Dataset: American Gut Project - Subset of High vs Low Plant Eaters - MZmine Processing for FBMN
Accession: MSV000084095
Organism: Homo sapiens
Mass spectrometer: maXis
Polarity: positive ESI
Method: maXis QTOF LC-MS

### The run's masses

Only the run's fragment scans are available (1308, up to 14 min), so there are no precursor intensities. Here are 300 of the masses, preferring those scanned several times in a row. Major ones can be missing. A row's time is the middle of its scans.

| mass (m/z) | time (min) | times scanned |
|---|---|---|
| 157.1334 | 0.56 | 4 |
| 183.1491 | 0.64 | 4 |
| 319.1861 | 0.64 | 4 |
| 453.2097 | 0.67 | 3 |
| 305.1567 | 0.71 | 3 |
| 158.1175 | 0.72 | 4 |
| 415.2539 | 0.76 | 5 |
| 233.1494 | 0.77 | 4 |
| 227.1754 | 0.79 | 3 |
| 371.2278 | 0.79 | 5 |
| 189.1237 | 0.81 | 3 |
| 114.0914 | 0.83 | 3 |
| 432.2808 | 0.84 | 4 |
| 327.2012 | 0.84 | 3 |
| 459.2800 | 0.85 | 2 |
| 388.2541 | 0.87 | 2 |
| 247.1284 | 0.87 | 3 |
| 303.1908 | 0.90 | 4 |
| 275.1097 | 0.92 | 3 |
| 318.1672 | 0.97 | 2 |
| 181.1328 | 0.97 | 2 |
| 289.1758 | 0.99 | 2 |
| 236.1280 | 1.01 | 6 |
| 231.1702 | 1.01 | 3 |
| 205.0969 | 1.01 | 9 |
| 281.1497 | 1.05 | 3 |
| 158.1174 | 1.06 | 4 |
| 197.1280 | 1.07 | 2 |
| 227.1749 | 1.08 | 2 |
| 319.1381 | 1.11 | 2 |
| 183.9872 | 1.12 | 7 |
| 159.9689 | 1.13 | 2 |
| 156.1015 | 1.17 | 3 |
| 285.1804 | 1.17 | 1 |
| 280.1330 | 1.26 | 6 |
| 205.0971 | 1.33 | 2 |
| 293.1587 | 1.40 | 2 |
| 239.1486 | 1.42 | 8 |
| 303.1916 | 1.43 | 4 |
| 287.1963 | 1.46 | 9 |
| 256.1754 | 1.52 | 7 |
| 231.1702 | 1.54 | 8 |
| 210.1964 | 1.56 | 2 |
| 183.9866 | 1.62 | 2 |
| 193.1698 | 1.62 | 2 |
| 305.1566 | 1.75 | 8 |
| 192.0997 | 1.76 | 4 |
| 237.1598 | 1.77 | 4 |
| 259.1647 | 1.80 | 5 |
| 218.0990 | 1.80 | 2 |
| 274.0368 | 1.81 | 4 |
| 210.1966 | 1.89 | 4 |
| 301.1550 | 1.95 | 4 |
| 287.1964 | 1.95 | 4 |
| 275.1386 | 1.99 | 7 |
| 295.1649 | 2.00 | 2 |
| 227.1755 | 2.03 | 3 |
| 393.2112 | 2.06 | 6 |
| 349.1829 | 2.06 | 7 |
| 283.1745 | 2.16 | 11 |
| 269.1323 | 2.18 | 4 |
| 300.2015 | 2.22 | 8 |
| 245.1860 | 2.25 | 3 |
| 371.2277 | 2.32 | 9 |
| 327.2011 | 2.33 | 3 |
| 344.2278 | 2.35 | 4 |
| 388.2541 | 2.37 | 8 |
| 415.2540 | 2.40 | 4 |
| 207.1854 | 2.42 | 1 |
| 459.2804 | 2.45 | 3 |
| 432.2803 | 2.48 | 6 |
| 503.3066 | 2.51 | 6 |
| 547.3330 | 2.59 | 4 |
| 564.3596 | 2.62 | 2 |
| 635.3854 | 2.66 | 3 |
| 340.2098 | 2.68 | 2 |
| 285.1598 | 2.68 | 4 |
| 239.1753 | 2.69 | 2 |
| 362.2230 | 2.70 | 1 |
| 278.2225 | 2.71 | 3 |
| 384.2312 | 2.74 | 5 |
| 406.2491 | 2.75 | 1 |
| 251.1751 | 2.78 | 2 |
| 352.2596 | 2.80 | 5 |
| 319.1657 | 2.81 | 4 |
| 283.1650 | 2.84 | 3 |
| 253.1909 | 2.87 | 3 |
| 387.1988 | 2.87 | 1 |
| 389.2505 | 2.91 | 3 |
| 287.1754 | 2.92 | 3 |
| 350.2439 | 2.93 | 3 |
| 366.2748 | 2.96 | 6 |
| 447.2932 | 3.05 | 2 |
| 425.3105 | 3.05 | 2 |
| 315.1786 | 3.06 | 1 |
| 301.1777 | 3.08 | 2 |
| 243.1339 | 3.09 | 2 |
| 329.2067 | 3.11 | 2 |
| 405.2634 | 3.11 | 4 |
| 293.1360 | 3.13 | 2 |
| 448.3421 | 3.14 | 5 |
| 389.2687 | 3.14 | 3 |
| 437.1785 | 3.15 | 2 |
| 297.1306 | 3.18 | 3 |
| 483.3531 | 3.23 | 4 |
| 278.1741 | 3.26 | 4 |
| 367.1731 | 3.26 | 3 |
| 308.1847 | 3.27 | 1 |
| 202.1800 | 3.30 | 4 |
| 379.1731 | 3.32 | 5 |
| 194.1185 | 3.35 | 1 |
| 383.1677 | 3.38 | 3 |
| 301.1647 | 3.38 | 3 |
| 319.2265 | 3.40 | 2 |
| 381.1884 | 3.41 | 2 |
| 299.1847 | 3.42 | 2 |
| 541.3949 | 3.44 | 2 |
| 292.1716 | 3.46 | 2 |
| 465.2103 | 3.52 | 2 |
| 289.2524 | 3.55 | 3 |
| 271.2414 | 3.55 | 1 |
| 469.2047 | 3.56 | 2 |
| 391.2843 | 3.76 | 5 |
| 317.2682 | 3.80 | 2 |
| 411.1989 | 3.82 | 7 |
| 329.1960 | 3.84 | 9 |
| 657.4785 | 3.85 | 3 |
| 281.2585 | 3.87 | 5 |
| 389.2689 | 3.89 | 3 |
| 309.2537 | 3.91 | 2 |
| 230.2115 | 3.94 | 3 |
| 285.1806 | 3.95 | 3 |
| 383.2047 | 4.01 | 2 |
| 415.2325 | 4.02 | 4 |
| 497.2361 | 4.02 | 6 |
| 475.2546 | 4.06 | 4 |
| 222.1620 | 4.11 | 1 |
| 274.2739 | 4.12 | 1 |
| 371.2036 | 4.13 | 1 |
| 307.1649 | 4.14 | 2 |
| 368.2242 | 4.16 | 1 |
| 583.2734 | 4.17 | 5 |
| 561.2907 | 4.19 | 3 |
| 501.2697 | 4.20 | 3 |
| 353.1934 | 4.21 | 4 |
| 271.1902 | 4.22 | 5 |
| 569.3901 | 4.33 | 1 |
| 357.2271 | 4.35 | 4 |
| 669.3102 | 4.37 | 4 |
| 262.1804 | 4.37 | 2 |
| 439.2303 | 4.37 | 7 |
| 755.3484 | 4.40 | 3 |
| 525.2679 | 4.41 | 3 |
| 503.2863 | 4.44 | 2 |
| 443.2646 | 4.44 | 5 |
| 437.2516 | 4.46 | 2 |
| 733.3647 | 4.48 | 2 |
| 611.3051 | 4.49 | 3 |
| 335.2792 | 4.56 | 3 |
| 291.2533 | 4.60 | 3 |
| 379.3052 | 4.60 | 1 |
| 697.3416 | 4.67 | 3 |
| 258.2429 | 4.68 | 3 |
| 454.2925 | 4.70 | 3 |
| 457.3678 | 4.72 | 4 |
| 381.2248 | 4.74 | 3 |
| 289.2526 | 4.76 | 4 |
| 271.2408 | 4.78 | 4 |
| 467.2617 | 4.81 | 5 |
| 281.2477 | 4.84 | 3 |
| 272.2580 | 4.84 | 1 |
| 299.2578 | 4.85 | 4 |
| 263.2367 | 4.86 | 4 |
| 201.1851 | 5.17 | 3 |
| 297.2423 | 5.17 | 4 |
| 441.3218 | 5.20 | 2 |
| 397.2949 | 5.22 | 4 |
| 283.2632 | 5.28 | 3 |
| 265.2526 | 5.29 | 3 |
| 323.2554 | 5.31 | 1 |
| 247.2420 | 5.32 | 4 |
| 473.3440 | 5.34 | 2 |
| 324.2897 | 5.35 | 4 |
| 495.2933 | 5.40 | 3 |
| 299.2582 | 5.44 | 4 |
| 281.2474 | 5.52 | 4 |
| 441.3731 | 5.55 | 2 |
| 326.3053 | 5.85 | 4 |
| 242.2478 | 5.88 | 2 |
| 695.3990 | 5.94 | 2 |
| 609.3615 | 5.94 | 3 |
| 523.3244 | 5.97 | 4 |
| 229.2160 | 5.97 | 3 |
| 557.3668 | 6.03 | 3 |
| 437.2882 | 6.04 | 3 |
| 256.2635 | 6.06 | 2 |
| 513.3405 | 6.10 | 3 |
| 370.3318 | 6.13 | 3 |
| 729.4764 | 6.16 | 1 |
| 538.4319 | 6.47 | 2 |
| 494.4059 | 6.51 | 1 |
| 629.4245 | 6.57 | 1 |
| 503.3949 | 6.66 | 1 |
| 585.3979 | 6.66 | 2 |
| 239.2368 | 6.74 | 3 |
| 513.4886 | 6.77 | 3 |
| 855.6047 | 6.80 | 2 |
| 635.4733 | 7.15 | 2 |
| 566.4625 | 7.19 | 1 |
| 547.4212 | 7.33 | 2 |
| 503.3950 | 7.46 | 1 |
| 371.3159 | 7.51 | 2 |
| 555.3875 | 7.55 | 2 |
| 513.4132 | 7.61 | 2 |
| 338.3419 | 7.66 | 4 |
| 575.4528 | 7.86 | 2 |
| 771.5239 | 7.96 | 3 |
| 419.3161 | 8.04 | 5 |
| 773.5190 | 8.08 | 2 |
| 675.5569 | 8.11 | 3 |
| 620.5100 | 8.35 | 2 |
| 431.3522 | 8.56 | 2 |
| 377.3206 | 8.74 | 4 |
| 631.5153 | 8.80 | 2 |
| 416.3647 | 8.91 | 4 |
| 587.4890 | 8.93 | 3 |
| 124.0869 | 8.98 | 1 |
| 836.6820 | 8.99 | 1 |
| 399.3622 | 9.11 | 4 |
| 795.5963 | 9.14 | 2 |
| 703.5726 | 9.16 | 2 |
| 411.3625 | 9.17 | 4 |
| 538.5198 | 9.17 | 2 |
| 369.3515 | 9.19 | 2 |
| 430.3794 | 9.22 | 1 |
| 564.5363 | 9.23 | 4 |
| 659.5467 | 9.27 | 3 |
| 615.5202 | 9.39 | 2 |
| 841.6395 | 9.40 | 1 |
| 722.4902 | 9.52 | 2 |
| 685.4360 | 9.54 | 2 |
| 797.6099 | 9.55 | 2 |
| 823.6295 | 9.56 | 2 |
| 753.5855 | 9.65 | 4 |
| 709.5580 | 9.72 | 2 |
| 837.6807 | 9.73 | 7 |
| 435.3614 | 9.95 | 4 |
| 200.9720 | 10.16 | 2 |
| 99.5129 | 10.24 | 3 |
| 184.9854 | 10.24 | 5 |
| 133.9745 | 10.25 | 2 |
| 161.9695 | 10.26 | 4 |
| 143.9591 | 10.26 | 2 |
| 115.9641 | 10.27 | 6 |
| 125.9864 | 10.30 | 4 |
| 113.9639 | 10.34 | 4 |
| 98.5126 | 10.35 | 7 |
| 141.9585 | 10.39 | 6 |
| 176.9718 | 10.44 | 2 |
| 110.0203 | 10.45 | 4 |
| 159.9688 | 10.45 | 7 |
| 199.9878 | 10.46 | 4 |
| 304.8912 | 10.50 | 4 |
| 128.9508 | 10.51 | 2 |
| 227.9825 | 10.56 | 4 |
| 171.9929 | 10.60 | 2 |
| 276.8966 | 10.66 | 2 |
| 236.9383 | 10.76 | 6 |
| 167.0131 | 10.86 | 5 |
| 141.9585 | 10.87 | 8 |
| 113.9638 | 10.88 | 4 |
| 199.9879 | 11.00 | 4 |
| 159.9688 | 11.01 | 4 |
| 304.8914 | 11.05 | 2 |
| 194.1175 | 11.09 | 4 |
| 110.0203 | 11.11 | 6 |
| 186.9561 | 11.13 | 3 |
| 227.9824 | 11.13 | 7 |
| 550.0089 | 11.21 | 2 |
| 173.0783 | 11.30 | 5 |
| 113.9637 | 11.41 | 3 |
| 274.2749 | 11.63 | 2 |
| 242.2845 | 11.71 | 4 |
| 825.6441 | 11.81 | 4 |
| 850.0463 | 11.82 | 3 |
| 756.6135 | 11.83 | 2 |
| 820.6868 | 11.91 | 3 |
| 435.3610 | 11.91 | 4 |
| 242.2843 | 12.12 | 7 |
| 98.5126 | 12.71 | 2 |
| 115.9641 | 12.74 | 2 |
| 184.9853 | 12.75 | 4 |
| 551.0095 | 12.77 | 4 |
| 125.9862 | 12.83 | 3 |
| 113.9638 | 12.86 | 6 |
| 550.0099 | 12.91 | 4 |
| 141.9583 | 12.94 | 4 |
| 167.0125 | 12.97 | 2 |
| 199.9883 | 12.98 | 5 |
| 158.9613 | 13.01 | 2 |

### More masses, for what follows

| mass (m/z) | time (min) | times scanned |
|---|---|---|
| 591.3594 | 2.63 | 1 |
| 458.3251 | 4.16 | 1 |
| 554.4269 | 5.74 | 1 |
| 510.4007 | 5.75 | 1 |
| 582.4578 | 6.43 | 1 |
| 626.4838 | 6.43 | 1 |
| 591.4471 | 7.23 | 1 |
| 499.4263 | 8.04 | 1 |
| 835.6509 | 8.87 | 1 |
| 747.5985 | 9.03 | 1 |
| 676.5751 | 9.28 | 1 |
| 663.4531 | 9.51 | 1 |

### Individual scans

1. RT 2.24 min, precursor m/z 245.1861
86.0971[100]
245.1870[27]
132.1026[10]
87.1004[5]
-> [M+H]+ of C12H24N2O3; a weak lead is Leucylleucine, CC(C)CC(N)C(=O)NC(CC(C)C)C(=O)O or something close to it. Likely class: Carboxylic acids and derivatives.
Peak assignments: 86.0971 C5H12N+ loss of C7H13NO3; 132.1026 C6H14NO2+ loss of C6H11NO; 245.1870 precursor
Candidates for C12H24N2O3 [M+H]+, with the chance of each: Leucylleucine, CC(C)CC(N)C(=O)NC(CC(C)C)C(=O)O, p=0.33; H-Leu-Ile-OH, CCC(C)C(NC(=O)C(N)CC(C)C)C(=O)O, p=0.07; H-Ile-Leu-OH, CCC(C)C(N)C(=O)NC(CC(C)C)C(=O)O, p=0.04; something else, p=0.56

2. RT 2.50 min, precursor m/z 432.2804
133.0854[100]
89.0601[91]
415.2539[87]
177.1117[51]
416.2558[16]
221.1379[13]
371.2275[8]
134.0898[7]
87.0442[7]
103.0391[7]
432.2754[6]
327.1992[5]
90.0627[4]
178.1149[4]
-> Likely Nonaethylene glycol, OCCOCCOCCOCCOCCOCCOCCOCCOCCO (C18H38O10, [M+NH4]+). Likely class: Organooxygen compounds.
Peak assignments: 87.0442 C4H7O2+; 89.0601 C4H9O2+; 103.0391 C4H7O3+; 133.0854 C6H13O3+; 177.1117 C8H17O4+; 221.1379 C10H21O5+; 371.2275 C16H35O9+ loss of C2H7NO; 415.2539 C18H39O10+ loss of NH3; 432.2754 precursor
Candidates for C18H38O10 [M+NH4]+, with the chance of each: Nonaethylene glycol, OCCOCCOCCOCCOCCOCCOCCOCCOCCO, p=0.86; something else, p=0.14

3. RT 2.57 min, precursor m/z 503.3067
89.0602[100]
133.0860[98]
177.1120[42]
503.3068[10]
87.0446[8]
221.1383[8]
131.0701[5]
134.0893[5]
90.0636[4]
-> Level 2: undecaethylene glycol | C22H46O12 | [M+H]+ | OCCOCCOCCOCCOCCOCCOCCOCCOCCOCCOCCO. Class: Organic oxygen compounds / Organooxygen compounds.
Peak assignments: 87.0446 C4H7O2+; 89.0602 C4H9O2+; 131.0701 C6H11O3+; 133.0860 C6H13O3+; 177.1120 C8H17O4+; 221.1383 C10H21O5+; 503.3068 precursor

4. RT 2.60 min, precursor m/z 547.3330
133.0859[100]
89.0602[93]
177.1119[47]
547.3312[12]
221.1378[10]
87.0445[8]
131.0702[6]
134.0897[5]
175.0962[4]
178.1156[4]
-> Likely dodecaethylene glycol, OCCOCCOCCOCCOCCOCCOCCOCCOCCOCCOCCOCCO (C24H50O13, [M+H]+). Likely class: Organooxygen compounds.
Peak assignments: 87.0445 C4H7O2+; 89.0602 C4H9O2+; 131.0702 C6H11O3+; 133.0859 C6H13O3+; 175.0962 C8H15O4+; 177.1119 C8H17O4+; 221.1378 C10H21O5+; 547.3312 precursor
Candidates for C24H50O13 [M+H]+, with the chance of each: dodecaethylene glycol, OCCOCCOCCOCCOCCOCCOCCOCCOCCOCCOCCOCCO, p=0.71; something else, p=0.29

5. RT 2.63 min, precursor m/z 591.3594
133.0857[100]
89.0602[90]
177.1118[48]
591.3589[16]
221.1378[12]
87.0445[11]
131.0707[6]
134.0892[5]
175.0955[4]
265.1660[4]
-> HO-PEG13-OH, C26H54O14, [M+H]+, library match (level 2). SMILES OCCOCCOCCOCCOCCOCCOCCOCCOCCOCCOCCOCCOCCO.
Peak assignments: 87.0445 C4H7O2+; 89.0602 C4H9O2+; 131.0707 C6H11O3+; 133.0857 C6H13O3+; 177.1118 C8H17O4+; 221.1378 C10H21O5+; 265.1660 C12H25O6+; 591.3589 precursor

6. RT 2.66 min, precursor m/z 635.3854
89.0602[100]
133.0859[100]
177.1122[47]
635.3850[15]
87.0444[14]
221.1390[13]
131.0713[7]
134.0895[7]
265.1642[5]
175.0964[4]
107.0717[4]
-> Likely HO-PEG14-OH, OCCOCCOCCOCCOCCOCCOCCOCCOCCOCCOCCOCCOCCOCCO (C28H58O15, [M+H]+). Likely class: Organooxygen compounds.
Peak assignments: 87.0444 C4H7O2+; 89.0602 C4H9O2+; 131.0713 C6H11O3+; 133.0859 C6H13O3+; 175.0964 C8H15O4+; 177.1122 C8H17O4+; 221.1390 C10H21O5+; 265.1642 C12H25O6+; 635.3850 precursor
Candidates for C28H58O15 [M+H]+, with the chance of each: HO-PEG14-OH, OCCOCCOCCOCCOCCOCCOCCOCCOCCOCCOCCOCCOCCOCCO, p=0.81; something else, p=0.19

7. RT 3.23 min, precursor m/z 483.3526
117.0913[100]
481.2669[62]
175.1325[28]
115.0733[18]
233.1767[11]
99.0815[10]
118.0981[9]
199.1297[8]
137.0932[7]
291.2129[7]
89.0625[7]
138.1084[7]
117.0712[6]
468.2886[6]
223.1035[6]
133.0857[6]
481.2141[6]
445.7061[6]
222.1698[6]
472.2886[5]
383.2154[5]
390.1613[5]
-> Likely PPG (8), CC(O)COC(C)COC(C)COC(C)COC(C)COC(C)COC(C)COC(C)CO (C24H50O9, [M+H]+). Likely class: Organooxygen compounds.
Peak assignments: 99.0815 C6H11O+; 117.0913 C6H13O2+; 133.0857 C6H13O3+; 175.1325 C9H19O3+
Candidates for C24H50O9 [M+H]+, with the chance of each: PPG (8), CC(O)COC(C)COC(C)COC(C)COC(C)COC(C)COC(C)COC(C)CO, p=0.83; CC(O)COC(C)COC(C)COC(C)COCC(C)OCC(C)OCC(C)OCC(C)O, p=0.04; something else, p=0.13

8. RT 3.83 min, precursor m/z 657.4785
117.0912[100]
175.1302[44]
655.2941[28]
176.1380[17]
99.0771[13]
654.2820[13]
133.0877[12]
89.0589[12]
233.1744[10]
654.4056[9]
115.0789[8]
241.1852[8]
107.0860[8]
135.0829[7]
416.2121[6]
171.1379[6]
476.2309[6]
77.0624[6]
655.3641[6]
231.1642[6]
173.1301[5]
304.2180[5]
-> Likely PPG (11), CC(O)COC(C)COC(C)COC(C)COC(C)COC(C)COC(C)COC(C)COC(C)COC(C)COC(C)CO (C33H68O12, [M+H]+). Much of the strong signal is not assigned to this ion.

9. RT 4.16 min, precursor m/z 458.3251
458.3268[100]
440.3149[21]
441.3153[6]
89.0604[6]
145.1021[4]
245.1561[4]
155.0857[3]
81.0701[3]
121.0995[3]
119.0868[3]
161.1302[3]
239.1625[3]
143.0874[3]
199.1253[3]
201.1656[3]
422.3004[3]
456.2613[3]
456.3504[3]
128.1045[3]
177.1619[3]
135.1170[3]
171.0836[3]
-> Tentatively CCCCCC(O)C=CC1CCC(=O)C1CCCCCCC(=O)N1CCCCC1CO (C26H45NO4, [M+Na]+).
Peak assignments: 81.0701 C6H9+; 135.1170 C10H15+; 145.1021 C11H13+; 155.0857 C12H11+; 239.1625 C12H24NaO3+; 440.3149 C26H43NNaO3+ loss of H2O; 458.3268 precursor
Candidates for C26H45NO4 [M+Na]+, with the chance of each: CCCCCC(O)C=CC1CCC(=O)C1CCCCCCC(=O)N1CCCCC1CO, p=0.68; something else, p=0.32

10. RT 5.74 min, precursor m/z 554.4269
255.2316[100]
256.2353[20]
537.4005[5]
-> [M+NH4]+ of C28H56O9; probably CCCCCCCCCCCCCC(=O)OCCOCCOCCOCCOCCOCCOCCO or a near isomer. Likely class: Fatty Acyls.
Peak assignments: 255.2316 C16H31O2+; 537.4005 C28H57O9+ loss of NH3

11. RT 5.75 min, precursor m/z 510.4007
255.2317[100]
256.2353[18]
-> [M+NH4]+ of C26H52O8; a weak lead is CCCCCCCCCCCCCC(=O)OCCOCCOCCOCCOCCOCCO or something close to it. Likely class: Fatty Acyls.
Peak assignments: 255.2317 C16H31O2+

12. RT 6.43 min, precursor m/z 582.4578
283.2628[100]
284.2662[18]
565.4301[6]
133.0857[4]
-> [M+NH4]+ of C30H60O9; probably CCCCCCCCCCCCCCCC(=O)OCCOCCOCCOCCOCCOCCOCCO or a near isomer. Likely class: Fatty Acyls.
Peak assignments: 133.0857 C6H13O3+; 283.2628 C18H35O2+; 565.4301 C30H61O9+ loss of NH3

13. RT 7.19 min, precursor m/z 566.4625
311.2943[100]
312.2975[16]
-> [M+NH4]+ of C30H60O8; probably CCCCCCCCCCCCCCCCCC(=O)OCCOCCOCCOCCOCCOCCO or a near isomer. Likely class: Fatty Acyls.
Peak assignments: 311.2943 C20H39O2+

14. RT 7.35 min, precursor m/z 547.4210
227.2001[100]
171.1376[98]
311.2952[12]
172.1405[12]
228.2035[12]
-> [M+H]+ of C30H58O8; a weak lead is CCCCCCCCCCCC(=O)OCCOCCOCCOCCOCCOC(=O)CCCCCCC or something close to it. Likely class: Glycerolipids.
Peak assignments: 171.1376 C10H19O2+; 227.2001 C14H27O2+; 311.2952 C20H39O2+

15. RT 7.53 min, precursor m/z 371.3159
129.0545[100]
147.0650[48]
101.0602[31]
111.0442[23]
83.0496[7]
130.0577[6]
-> C22H42O4, [M+H]+: Di(2-ethylhexyl) adipate or an isomer (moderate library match). CCCCC(CC)COC(=O)CCCCC(=O)OCC(CC)CCCC. (Fatty Acyls).
Peak assignments: 101.0602 C5H9O2+; 111.0442 C6H7O2+; 129.0545 C6H9O3+; 147.0650 C6H11O4+

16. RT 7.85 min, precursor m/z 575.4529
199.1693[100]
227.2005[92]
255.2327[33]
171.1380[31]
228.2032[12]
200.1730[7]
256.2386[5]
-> [M+H]+ of C32H62O8; probably CCCCCCCCCCCC(=O)OCCOCCOCCOCCOCCOC(=O)CCCCCCCCC or a near isomer. Likely class: Glycerolipids.
Peak assignments: 171.1380 C10H19O2+; 199.1693 C12H23O2+; 227.2005 C14H27O2+; 255.2327 C16H31O2+

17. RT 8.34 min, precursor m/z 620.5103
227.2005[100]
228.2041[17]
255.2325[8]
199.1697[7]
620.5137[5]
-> [M+NH4]+ of C34H66O8; a weak lead is CCCCCCCCCCCC(=O)OCCOCCOCCOCCOCCOC(=O)CCCCCCCCCCC or something close to it. Likely class: Fatty Acyls.
Peak assignments: 199.1697 C12H23O2+; 227.2005 C14H27O2+; 255.2325 C16H31O2+; 620.5137 precursor

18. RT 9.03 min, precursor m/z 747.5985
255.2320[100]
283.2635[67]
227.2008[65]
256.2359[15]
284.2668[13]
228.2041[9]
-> [M+H]+ of C42H82O10; probably CCCCCCCCCCCCCCCC(=O)OCCOCCOCCOCCOCCOCCOCCOC(=O)CCCCCCCCCCC or a near isomer.
Peak assignments: 227.2008 C14H27O2+; 255.2320 C16H31O2+; 283.2635 C18H35O2+

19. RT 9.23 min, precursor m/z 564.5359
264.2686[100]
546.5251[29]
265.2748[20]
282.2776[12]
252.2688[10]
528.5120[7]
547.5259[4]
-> Level 3: Cer 18:1;O2/18:1 | C36H69NO3 | [M+H]+.
Peak assignments: 252.2688 C17H34N+; 264.2686 C18H34N+; 528.5120 C36H66NO+ loss of 2 H2O; 546.5251 C36H68NO2+ loss of H2O

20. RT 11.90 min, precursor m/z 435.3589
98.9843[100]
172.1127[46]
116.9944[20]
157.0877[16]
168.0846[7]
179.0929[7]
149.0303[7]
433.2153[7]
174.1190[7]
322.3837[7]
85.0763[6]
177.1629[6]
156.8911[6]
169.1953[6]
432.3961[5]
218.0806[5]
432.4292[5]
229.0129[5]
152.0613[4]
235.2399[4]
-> [M+H]+ of C24H51O4P; a weak lead is Tris(2-ethylhexyl)phosphate, CCCCC(CC)COP(=O)(OCC(CC)CCCC)OCC(CC)CCCC or something close to it. Likely class: Organic phosphoric acids and derivatives.
Peak assignments: 98.9843 H4O4P+; 169.1953 C12H25+; 177.1629 C13H21+
Candidates for C24H51O4P [M+H]+, with the chance of each: Tris(2-ethylhexyl)phosphate, CCCCC(CC)COP(=O)(OCC(CC)CCCC)OCC(CC)CCCC, p=0.39; something else, p=0.61

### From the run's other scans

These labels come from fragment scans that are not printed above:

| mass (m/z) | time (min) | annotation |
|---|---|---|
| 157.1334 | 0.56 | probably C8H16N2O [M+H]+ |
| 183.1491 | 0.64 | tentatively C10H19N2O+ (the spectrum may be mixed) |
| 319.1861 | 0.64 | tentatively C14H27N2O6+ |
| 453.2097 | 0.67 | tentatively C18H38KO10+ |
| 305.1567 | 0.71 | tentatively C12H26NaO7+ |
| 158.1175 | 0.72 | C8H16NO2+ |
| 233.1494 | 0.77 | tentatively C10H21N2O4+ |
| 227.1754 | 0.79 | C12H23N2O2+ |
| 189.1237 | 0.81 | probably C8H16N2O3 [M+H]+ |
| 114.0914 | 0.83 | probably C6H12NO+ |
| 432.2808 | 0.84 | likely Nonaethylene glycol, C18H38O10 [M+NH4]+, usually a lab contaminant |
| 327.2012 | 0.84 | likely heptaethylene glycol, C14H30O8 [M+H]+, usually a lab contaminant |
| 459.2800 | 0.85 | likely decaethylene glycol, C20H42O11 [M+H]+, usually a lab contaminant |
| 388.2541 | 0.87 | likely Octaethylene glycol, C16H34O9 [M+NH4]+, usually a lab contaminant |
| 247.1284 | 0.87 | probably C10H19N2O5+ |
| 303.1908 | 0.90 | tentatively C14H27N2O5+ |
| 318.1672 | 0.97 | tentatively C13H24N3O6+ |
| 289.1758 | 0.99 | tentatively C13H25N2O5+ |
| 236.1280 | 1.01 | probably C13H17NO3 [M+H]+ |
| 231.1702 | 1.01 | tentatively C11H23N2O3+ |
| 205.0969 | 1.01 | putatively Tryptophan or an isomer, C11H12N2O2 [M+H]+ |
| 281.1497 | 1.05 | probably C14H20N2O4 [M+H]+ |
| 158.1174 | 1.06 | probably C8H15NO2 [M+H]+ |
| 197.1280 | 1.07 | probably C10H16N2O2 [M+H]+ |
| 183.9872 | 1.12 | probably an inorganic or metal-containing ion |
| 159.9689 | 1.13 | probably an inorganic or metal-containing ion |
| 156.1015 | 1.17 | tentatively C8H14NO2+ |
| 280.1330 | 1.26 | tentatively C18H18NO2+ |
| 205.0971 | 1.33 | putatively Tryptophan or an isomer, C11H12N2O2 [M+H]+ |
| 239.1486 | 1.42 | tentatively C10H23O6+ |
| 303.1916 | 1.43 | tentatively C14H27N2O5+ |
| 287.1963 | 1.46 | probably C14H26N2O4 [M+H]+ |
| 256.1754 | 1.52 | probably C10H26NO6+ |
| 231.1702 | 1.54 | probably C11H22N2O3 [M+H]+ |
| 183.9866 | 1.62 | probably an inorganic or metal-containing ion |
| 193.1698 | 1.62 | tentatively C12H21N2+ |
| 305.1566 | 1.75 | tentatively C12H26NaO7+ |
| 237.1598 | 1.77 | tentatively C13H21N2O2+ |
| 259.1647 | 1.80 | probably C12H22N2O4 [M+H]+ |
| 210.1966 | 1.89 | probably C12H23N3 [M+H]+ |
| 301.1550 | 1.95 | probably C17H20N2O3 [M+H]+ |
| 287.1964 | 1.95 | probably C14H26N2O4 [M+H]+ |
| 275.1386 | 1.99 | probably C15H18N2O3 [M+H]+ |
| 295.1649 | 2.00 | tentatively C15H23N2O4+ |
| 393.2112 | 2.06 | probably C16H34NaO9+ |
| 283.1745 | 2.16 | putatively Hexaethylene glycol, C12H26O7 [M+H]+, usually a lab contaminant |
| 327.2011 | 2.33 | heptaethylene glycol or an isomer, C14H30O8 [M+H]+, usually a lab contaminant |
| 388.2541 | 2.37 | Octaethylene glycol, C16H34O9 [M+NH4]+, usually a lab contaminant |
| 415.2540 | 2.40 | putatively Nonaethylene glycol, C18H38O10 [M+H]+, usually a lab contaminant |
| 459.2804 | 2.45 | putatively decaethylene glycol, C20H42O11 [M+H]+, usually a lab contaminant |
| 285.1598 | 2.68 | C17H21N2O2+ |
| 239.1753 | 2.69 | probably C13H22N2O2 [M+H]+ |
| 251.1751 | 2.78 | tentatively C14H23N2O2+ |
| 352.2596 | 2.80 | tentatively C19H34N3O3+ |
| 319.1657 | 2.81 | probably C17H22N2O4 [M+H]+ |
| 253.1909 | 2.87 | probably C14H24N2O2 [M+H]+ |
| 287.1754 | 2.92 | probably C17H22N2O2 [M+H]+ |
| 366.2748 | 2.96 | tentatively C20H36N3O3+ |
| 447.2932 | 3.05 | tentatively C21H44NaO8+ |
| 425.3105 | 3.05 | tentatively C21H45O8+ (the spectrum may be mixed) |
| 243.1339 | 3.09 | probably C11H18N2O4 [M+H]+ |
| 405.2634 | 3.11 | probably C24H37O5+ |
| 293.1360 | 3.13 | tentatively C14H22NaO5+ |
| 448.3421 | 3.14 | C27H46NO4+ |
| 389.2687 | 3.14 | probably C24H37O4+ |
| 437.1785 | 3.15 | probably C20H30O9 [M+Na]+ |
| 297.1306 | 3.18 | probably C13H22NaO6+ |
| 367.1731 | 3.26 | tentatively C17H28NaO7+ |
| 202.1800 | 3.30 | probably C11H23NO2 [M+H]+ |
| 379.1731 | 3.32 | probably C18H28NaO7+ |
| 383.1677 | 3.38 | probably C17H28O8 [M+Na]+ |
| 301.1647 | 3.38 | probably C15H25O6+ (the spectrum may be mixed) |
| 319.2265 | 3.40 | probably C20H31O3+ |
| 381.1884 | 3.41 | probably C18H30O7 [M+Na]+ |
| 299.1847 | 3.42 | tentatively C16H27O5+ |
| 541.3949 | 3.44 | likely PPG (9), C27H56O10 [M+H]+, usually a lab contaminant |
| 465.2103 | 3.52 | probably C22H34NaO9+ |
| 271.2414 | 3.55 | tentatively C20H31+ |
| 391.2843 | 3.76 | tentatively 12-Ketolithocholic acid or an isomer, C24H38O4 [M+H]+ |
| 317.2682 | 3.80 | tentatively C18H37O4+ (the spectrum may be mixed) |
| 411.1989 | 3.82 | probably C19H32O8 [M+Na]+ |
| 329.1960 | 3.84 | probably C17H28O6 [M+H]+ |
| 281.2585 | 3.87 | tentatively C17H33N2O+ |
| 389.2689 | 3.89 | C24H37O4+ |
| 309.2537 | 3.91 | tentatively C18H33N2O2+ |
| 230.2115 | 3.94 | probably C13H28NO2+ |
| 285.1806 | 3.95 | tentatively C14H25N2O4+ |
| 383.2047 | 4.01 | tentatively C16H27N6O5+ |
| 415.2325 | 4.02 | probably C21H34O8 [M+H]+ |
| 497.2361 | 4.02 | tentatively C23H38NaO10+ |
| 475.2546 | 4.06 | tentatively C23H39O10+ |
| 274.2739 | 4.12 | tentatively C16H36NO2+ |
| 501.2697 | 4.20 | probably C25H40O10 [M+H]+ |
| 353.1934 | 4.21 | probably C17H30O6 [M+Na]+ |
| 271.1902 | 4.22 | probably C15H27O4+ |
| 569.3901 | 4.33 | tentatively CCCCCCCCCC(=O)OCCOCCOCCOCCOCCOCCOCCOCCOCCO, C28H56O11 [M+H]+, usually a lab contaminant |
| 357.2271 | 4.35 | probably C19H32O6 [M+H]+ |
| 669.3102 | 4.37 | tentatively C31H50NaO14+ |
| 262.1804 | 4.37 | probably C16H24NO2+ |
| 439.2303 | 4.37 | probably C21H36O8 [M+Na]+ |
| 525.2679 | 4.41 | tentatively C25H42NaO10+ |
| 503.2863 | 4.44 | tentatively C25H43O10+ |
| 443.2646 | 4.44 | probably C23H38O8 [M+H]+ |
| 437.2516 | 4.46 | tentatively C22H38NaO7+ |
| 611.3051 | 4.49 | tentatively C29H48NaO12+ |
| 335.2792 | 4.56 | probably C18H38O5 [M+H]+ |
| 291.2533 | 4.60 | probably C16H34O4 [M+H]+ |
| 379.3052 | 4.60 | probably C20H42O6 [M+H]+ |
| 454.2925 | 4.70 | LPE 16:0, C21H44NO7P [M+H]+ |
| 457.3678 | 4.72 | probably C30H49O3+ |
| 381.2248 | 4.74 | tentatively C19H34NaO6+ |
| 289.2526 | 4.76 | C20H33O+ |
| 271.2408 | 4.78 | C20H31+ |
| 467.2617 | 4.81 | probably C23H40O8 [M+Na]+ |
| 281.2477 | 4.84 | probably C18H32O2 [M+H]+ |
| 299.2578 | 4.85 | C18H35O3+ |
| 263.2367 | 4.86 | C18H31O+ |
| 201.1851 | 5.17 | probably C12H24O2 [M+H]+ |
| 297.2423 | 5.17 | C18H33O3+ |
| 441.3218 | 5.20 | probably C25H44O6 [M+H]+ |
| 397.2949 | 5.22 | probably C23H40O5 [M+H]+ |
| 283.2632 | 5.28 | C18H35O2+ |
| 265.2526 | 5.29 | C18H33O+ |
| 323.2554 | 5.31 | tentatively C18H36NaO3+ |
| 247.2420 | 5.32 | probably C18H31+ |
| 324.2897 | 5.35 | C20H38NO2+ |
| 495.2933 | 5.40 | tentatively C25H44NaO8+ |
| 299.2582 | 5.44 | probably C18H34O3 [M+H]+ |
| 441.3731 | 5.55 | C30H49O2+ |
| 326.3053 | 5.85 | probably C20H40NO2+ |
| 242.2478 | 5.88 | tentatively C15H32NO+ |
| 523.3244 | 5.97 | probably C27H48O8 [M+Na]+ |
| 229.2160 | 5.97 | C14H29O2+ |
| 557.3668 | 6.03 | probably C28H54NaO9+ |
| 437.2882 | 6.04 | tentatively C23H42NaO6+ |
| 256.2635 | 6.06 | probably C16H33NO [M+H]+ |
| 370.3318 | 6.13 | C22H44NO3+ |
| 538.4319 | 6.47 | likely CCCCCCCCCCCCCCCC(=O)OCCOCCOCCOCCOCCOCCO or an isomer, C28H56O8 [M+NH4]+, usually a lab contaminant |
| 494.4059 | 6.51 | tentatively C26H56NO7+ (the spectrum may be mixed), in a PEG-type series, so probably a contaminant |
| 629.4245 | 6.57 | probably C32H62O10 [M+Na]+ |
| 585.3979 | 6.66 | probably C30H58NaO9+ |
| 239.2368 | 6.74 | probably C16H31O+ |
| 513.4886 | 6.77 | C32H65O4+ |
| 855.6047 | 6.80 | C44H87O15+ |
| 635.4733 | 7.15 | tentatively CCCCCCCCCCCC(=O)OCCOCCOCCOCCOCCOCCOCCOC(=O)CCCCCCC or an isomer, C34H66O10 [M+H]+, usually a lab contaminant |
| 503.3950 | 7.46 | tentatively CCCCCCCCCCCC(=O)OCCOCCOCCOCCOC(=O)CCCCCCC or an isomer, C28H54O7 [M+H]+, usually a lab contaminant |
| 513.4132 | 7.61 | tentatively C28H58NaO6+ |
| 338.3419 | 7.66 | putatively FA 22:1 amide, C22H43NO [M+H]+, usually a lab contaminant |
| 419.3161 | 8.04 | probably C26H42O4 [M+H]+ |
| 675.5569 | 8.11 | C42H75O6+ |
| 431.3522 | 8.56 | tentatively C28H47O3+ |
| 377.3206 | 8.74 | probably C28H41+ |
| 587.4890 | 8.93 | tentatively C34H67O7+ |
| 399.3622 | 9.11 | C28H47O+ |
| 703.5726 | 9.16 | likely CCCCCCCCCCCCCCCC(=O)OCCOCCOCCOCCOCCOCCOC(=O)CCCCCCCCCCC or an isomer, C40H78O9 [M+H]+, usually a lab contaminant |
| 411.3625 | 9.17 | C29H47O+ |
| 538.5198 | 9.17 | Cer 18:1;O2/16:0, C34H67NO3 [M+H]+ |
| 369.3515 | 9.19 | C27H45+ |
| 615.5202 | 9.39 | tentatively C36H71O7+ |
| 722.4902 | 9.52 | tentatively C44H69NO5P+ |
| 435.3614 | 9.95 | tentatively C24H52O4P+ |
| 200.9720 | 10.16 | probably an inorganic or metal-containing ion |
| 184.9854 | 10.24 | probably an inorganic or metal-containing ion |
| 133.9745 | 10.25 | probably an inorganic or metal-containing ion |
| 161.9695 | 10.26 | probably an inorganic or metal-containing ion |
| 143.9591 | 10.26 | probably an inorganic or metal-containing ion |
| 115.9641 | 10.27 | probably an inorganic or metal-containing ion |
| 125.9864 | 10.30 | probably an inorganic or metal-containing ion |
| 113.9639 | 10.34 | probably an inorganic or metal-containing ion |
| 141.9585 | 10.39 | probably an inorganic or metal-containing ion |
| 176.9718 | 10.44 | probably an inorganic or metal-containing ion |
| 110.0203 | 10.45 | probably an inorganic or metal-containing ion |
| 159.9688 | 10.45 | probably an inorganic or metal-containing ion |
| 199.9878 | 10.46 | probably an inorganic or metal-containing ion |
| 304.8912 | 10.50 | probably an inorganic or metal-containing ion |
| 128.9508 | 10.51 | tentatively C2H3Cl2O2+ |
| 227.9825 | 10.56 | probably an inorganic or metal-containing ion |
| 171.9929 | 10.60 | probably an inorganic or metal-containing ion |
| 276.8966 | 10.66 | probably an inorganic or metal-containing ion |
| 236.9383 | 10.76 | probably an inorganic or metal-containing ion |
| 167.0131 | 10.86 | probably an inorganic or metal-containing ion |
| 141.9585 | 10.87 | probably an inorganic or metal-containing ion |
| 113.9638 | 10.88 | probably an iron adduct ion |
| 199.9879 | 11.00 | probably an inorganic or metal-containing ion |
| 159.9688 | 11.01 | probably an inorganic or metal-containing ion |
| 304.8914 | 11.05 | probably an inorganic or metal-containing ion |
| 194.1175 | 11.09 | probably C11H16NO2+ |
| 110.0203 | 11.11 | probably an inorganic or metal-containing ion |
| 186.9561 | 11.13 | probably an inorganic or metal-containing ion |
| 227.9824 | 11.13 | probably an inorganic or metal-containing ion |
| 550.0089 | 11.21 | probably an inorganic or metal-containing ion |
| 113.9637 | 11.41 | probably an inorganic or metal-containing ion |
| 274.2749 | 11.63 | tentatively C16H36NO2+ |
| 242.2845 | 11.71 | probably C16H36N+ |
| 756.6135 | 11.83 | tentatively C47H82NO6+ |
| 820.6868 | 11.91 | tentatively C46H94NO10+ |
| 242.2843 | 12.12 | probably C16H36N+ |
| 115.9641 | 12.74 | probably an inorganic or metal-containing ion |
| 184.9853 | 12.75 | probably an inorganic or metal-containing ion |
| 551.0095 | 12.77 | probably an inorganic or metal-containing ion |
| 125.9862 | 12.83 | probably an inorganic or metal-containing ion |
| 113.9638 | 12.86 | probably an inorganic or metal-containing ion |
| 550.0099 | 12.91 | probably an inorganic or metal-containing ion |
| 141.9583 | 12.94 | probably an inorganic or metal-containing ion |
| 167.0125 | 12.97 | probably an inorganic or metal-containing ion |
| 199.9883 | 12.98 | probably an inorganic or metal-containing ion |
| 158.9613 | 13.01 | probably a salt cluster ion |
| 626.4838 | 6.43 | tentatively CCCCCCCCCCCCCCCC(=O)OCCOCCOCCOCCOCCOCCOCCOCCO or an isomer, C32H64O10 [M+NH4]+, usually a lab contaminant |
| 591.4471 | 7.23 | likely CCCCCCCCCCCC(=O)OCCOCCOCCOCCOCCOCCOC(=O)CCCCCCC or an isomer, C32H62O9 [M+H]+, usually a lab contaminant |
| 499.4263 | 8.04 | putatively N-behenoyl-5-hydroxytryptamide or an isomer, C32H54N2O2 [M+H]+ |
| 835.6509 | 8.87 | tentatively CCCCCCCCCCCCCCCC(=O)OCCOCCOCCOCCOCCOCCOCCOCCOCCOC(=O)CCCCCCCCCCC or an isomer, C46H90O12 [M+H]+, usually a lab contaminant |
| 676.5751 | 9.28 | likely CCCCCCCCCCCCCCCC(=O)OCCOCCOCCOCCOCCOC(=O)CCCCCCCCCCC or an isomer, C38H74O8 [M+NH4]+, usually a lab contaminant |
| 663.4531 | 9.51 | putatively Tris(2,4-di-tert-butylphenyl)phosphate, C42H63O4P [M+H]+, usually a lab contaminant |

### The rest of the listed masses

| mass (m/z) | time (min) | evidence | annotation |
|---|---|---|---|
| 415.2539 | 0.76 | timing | probably [M+H]+ of the molecule that gives 432.2808 (likely Nonaethylene glycol), usually a lab contaminant |
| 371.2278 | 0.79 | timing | probably [M+H]+ of the molecule that gives 388.2541 (likely Octaethylene glycol), usually a lab contaminant |
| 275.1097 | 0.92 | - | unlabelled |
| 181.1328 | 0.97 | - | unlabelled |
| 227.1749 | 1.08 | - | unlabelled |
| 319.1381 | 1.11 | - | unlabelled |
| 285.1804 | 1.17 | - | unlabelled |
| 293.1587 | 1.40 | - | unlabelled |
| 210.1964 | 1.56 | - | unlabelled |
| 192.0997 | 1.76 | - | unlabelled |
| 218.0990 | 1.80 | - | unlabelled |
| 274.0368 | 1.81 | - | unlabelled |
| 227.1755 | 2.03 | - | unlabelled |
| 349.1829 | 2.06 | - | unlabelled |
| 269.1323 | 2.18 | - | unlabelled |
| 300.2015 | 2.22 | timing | probably [M+NH4]+ of the molecule that gives 283.1745 (putatively Hexaethylene glycol), usually a lab contaminant |
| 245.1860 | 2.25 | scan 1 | tentatively Leucylleucine or an isomer, C12H24N2O3 [M+H]+ |
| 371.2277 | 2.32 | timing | probably [M+H]+ of the molecule that gives 388.2541 (Octaethylene glycol), usually a lab contaminant |
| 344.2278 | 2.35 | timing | probably [M+NH4]+ of the molecule that gives 327.2011 (heptaethylene glycol or an isomer), usually a lab contaminant |
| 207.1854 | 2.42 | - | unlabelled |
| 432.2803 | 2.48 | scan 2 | likely Nonaethylene glycol, C18H38O10 [M+NH4]+, usually a lab contaminant |
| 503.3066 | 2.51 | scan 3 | putatively undecaethylene glycol, C22H46O12 [M+H]+, usually a lab contaminant |
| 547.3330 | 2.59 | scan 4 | likely dodecaethylene glycol, C24H50O13 [M+H]+, usually a lab contaminant |
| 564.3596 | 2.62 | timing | probably [M+NH4]+ of the molecule that gives 547.3330 (likely dodecaethylene glycol), usually a lab contaminant |
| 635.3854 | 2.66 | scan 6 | likely HO-PEG14-OH, C28H58O15 [M+H]+, usually a lab contaminant |
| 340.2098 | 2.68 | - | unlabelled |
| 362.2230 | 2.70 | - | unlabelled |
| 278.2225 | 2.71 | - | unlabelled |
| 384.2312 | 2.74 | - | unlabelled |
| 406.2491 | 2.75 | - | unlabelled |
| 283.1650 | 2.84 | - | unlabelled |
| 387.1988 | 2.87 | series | probably an ethoxylated polymer, in a series with steps of C2H4O |
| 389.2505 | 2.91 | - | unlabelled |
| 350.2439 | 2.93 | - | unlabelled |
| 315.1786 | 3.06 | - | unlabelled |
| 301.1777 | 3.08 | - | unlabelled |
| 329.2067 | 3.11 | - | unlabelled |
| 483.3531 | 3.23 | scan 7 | likely PPG (8), C24H50O9 [M+H]+, usually a lab contaminant |
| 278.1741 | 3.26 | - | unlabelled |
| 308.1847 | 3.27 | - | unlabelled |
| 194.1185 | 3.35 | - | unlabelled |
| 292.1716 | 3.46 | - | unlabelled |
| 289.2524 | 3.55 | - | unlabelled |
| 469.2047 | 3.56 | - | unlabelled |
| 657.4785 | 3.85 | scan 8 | likely PPG (11), C33H68O12 [M+H]+ (the spectrum may be mixed), usually a lab contaminant |
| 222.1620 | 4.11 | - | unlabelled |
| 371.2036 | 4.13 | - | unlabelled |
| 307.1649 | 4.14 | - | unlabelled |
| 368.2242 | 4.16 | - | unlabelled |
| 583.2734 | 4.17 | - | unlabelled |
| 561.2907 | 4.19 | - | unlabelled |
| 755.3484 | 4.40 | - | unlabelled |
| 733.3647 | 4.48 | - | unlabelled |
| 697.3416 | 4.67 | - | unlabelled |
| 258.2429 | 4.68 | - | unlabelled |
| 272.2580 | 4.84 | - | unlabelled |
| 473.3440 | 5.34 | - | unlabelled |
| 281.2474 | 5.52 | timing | probably [M+H-H2O]+ of the molecule that gives 299.2582 (C18H34O3) |
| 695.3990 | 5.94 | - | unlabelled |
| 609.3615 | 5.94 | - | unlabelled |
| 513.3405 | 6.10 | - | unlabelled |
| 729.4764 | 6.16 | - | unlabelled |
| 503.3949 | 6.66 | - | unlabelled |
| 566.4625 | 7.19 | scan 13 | likely CCCCCCCCCCCCCCCCCC(=O)OCCOCCOCCOCCOCCOCCO or an isomer, C30H60O8 [M+NH4]+, usually a lab contaminant |
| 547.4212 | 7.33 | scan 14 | tentatively CCCCCCCCCCCC(=O)OCCOCCOCCOCCOCCOC(=O)CCCCCCC or an isomer, C30H58O8 [M+H]+, usually a lab contaminant |
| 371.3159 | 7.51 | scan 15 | tentatively Di(2-ethylhexyl) adipate or an isomer, C22H42O4 [M+H]+, usually a lab contaminant |
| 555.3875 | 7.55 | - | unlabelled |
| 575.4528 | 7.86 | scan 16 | likely CCCCCCCCCCCC(=O)OCCOCCOCCOCCOCCOC(=O)CCCCCCCCC or an isomer, C32H62O8 [M+H]+, usually a lab contaminant |
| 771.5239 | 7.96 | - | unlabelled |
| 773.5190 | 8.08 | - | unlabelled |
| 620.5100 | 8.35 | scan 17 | tentatively CCCCCCCCCCCC(=O)OCCOCCOCCOCCOCCOC(=O)CCCCCCCCCCC or an isomer, C34H66O8 [M+NH4]+, usually a lab contaminant |
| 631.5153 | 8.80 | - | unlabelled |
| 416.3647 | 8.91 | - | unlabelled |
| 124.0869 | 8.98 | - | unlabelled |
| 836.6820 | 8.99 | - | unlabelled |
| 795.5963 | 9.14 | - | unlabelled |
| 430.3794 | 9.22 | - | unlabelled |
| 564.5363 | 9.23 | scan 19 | Cer 18:1;O2/18:1, C36H69NO3 [M+H]+ |
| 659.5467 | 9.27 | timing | probably [M+H]+ of the molecule that gives 676.5751 (C38H74O8), usually a lab contaminant |
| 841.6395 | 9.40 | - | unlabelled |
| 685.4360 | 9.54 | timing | probably [M+Na]+ of the molecule that gives 663.4531 (putatively Tris(2,4-di-tert-butylphenyl)phosphate), usually a lab contaminant |
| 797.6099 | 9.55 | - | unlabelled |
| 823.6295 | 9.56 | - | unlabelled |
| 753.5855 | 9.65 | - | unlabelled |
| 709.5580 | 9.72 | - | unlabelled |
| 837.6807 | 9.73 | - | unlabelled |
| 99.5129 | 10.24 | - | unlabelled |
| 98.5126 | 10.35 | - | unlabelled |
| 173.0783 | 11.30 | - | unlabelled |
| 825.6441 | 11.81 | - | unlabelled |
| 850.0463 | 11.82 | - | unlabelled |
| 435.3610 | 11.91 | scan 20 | tentatively Tris(2-ethylhexyl)phosphate or an isomer, C24H51O4P [M+H]+, usually a lab contaminant |
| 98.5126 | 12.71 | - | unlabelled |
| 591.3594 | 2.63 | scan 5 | putatively HO-PEG13-OH, C26H54O14 [M+H]+, usually a lab contaminant |
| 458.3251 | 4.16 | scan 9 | tentatively CCCCCC(O)C=CC1CCC(=O)C1CCCCCCC(=O)N1CCCCC1CO, C26H45NO4 [M+Na]+ |
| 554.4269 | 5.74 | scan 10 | likely CCCCCCCCCCCCCC(=O)OCCOCCOCCOCCOCCOCCOCCO or an isomer, C28H56O9 [M+NH4]+, usually a lab contaminant |
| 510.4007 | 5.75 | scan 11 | tentatively CCCCCCCCCCCCCC(=O)OCCOCCOCCOCCOCCOCCO or an isomer, C26H52O8 [M+NH4]+, usually a lab contaminant |
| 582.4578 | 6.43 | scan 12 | likely CCCCCCCCCCCCCCCC(=O)OCCOCCOCCOCCOCCOCCOCCO or an isomer, C30H60O9 [M+NH4]+, usually a lab contaminant |
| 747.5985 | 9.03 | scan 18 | likely CCCCCCCCCCCCCCCC(=O)OCCOCCOCCOCCOCCOCCOCCOC(=O)CCCCCCCCCCC or an isomer, C42H82O10 [M+H]+, usually a lab contaminant |

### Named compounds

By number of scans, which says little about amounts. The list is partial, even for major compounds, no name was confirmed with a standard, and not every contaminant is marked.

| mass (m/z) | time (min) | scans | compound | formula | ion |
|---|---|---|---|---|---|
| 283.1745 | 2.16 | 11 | putatively Hexaethylene glycol, usually a lab contaminant | C12H26O7 | [M+H]+ |
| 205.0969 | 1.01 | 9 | putatively Tryptophan or an isomer | C11H12N2O2 | [M+H]+ |
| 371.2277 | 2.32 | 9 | Octaethylene glycol, usually a lab contaminant | C16H34O9 | probably [M+H]+ |
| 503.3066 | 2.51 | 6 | putatively undecaethylene glycol, usually a lab contaminant | C22H46O12 | [M+H]+ |
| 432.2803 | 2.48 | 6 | likely Nonaethylene glycol, usually a lab contaminant | C18H38O10 | [M+NH4]+ |
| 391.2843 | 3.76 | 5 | tentatively 12-Ketolithocholic acid or an isomer | C24H38O4 | [M+H]+ |
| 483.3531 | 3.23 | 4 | likely PPG (8), usually a lab contaminant | C24H50O9 | [M+H]+ |
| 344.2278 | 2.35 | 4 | heptaethylene glycol or an isomer, usually a lab contaminant | C14H30O8 | probably [M+NH4]+ |
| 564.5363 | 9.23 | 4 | Cer 18:1;O2/18:1 | C36H69NO3 | [M+H]+ |
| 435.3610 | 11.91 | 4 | tentatively Tris(2-ethylhexyl)phosphate or an isomer, usually a lab contaminant | C24H51O4P | [M+H]+ |
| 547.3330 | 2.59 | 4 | likely dodecaethylene glycol, usually a lab contaminant | C24H50O13 | [M+H]+ |
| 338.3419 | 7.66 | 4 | putatively FA 22:1 amide, usually a lab contaminant | C22H43NO | [M+H]+ |
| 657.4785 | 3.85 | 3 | likely PPG (11) (the spectrum may be mixed), usually a lab contaminant | C33H68O12 | [M+H]+ |
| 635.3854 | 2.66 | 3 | likely HO-PEG14-OH, usually a lab contaminant | C28H58O15 | [M+H]+ |
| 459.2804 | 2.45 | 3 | putatively decaethylene glycol, usually a lab contaminant | C20H42O11 | [M+H]+ |
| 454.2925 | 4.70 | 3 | LPE 16:0 | C21H44NO7P | [M+H]+ |
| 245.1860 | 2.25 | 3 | tentatively Leucylleucine or an isomer | C12H24N2O3 | [M+H]+ |
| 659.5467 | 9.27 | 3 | likely CCCCCCCCCCCCCCCC(=O)OCCOCCOCCOCCOCCOC(=O)CCCCCCCCCCC or an isomer, usually a lab contaminant | C38H74O8 | probably [M+H]+ |
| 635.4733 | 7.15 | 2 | tentatively CCCCCCCCCCCC(=O)OCCOCCOCCOCCOCCOCCOCCOC(=O)CCCCCCC or an isomer, usually a lab contaminant | C34H66O10 | [M+H]+ |
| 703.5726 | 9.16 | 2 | likely CCCCCCCCCCCCCCCC(=O)OCCOCCOCCOCCOCCOCCOC(=O)CCCCCCCCCCC or an isomer, usually a lab contaminant | C40H78O9 | [M+H]+ |
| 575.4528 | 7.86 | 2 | likely CCCCCCCCCCCC(=O)OCCOCCOCCOCCOCCOC(=O)CCCCCCCCC or an isomer, usually a lab contaminant | C32H62O8 | [M+H]+ |
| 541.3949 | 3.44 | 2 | likely PPG (9), usually a lab contaminant | C27H56O10 | [M+H]+ |
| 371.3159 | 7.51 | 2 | tentatively Di(2-ethylhexyl) adipate or an isomer, usually a lab contaminant | C22H42O4 | [M+H]+ |
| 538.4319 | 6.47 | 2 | likely CCCCCCCCCCCCCCCC(=O)OCCOCCOCCOCCOCCOCCO or an isomer, usually a lab contaminant | C28H56O8 | [M+NH4]+ |
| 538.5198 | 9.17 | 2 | Cer 18:1;O2/16:0 | C34H67NO3 | [M+H]+ |
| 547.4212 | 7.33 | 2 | tentatively CCCCCCCCCCCC(=O)OCCOCCOCCOCCOCCOC(=O)CCCCCCC or an isomer, usually a lab contaminant | C30H58O8 | [M+H]+ |
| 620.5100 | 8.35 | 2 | tentatively CCCCCCCCCCCC(=O)OCCOCCOCCOCCOCCOC(=O)CCCCCCCCCCC or an isomer, usually a lab contaminant | C34H66O8 | [M+NH4]+ |
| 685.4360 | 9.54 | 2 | putatively Tris(2,4-di-tert-butylphenyl)phosphate, usually a lab contaminant | C42H63O4P | probably [M+Na]+ |
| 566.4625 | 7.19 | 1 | likely CCCCCCCCCCCCCCCCCC(=O)OCCOCCOCCOCCOCCOCCO or an isomer, usually a lab contaminant | C30H60O8 | [M+NH4]+ |
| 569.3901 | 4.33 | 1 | tentatively CCCCCCCCCC(=O)OCCOCCOCCOCCOCCOCCOCCOCCOCCO, usually a lab contaminant | C28H56O11 | [M+H]+ |
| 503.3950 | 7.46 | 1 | tentatively CCCCCCCCCCCC(=O)OCCOCCOCCOCCOC(=O)CCCCCCC or an isomer, usually a lab contaminant | C28H54O7 | [M+H]+ |
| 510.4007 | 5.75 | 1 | tentatively CCCCCCCCCCCCCC(=O)OCCOCCOCCOCCOCCOCCO or an isomer, usually a lab contaminant | C26H52O8 | [M+NH4]+ |
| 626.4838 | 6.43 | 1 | tentatively CCCCCCCCCCCCCCCC(=O)OCCOCCOCCOCCOCCOCCOCCOCCO or an isomer, usually a lab contaminant | C32H64O10 | [M+NH4]+ |
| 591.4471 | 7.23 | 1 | likely CCCCCCCCCCCC(=O)OCCOCCOCCOCCOCCOCCOC(=O)CCCCCCC or an isomer, usually a lab contaminant | C32H62O9 | [M+H]+ |
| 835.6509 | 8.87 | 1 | tentatively CCCCCCCCCCCCCCCC(=O)OCCOCCOCCOCCOCCOCCOCCOCCOCCOC(=O)CCCCCCCCCCC or an isomer, usually a lab contaminant | C46H90O12 | [M+H]+ |
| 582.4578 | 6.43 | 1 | likely CCCCCCCCCCCCCCCC(=O)OCCOCCOCCOCCOCCOCCOCCO or an isomer, usually a lab contaminant | C30H60O9 | [M+NH4]+ |
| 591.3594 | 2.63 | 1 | putatively HO-PEG13-OH, usually a lab contaminant | C26H54O14 | [M+H]+ |
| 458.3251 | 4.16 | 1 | tentatively CCCCCC(O)C=CC1CCC(=O)C1CCCCCCC(=O)N1CCCCC1CO | C26H45NO4 | [M+Na]+ |
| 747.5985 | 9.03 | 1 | likely CCCCCCCCCCCCCCCC(=O)OCCOCCOCCOCCOCCOCCOCCOC(=O)CCCCCCCCCCC or an isomer, usually a lab contaminant | C42H82O10 | [M+H]+ |
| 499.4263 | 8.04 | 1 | putatively N-behenoyl-5-hydroxytryptamide or an isomer | C32H54N2O2 | [M+H]+ |
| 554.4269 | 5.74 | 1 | likely CCCCCCCCCCCCCC(=O)OCCOCCOCCOCCOCCOCCOCCO or an isomer, usually a lab contaminant | C28H56O9 | [M+NH4]+ |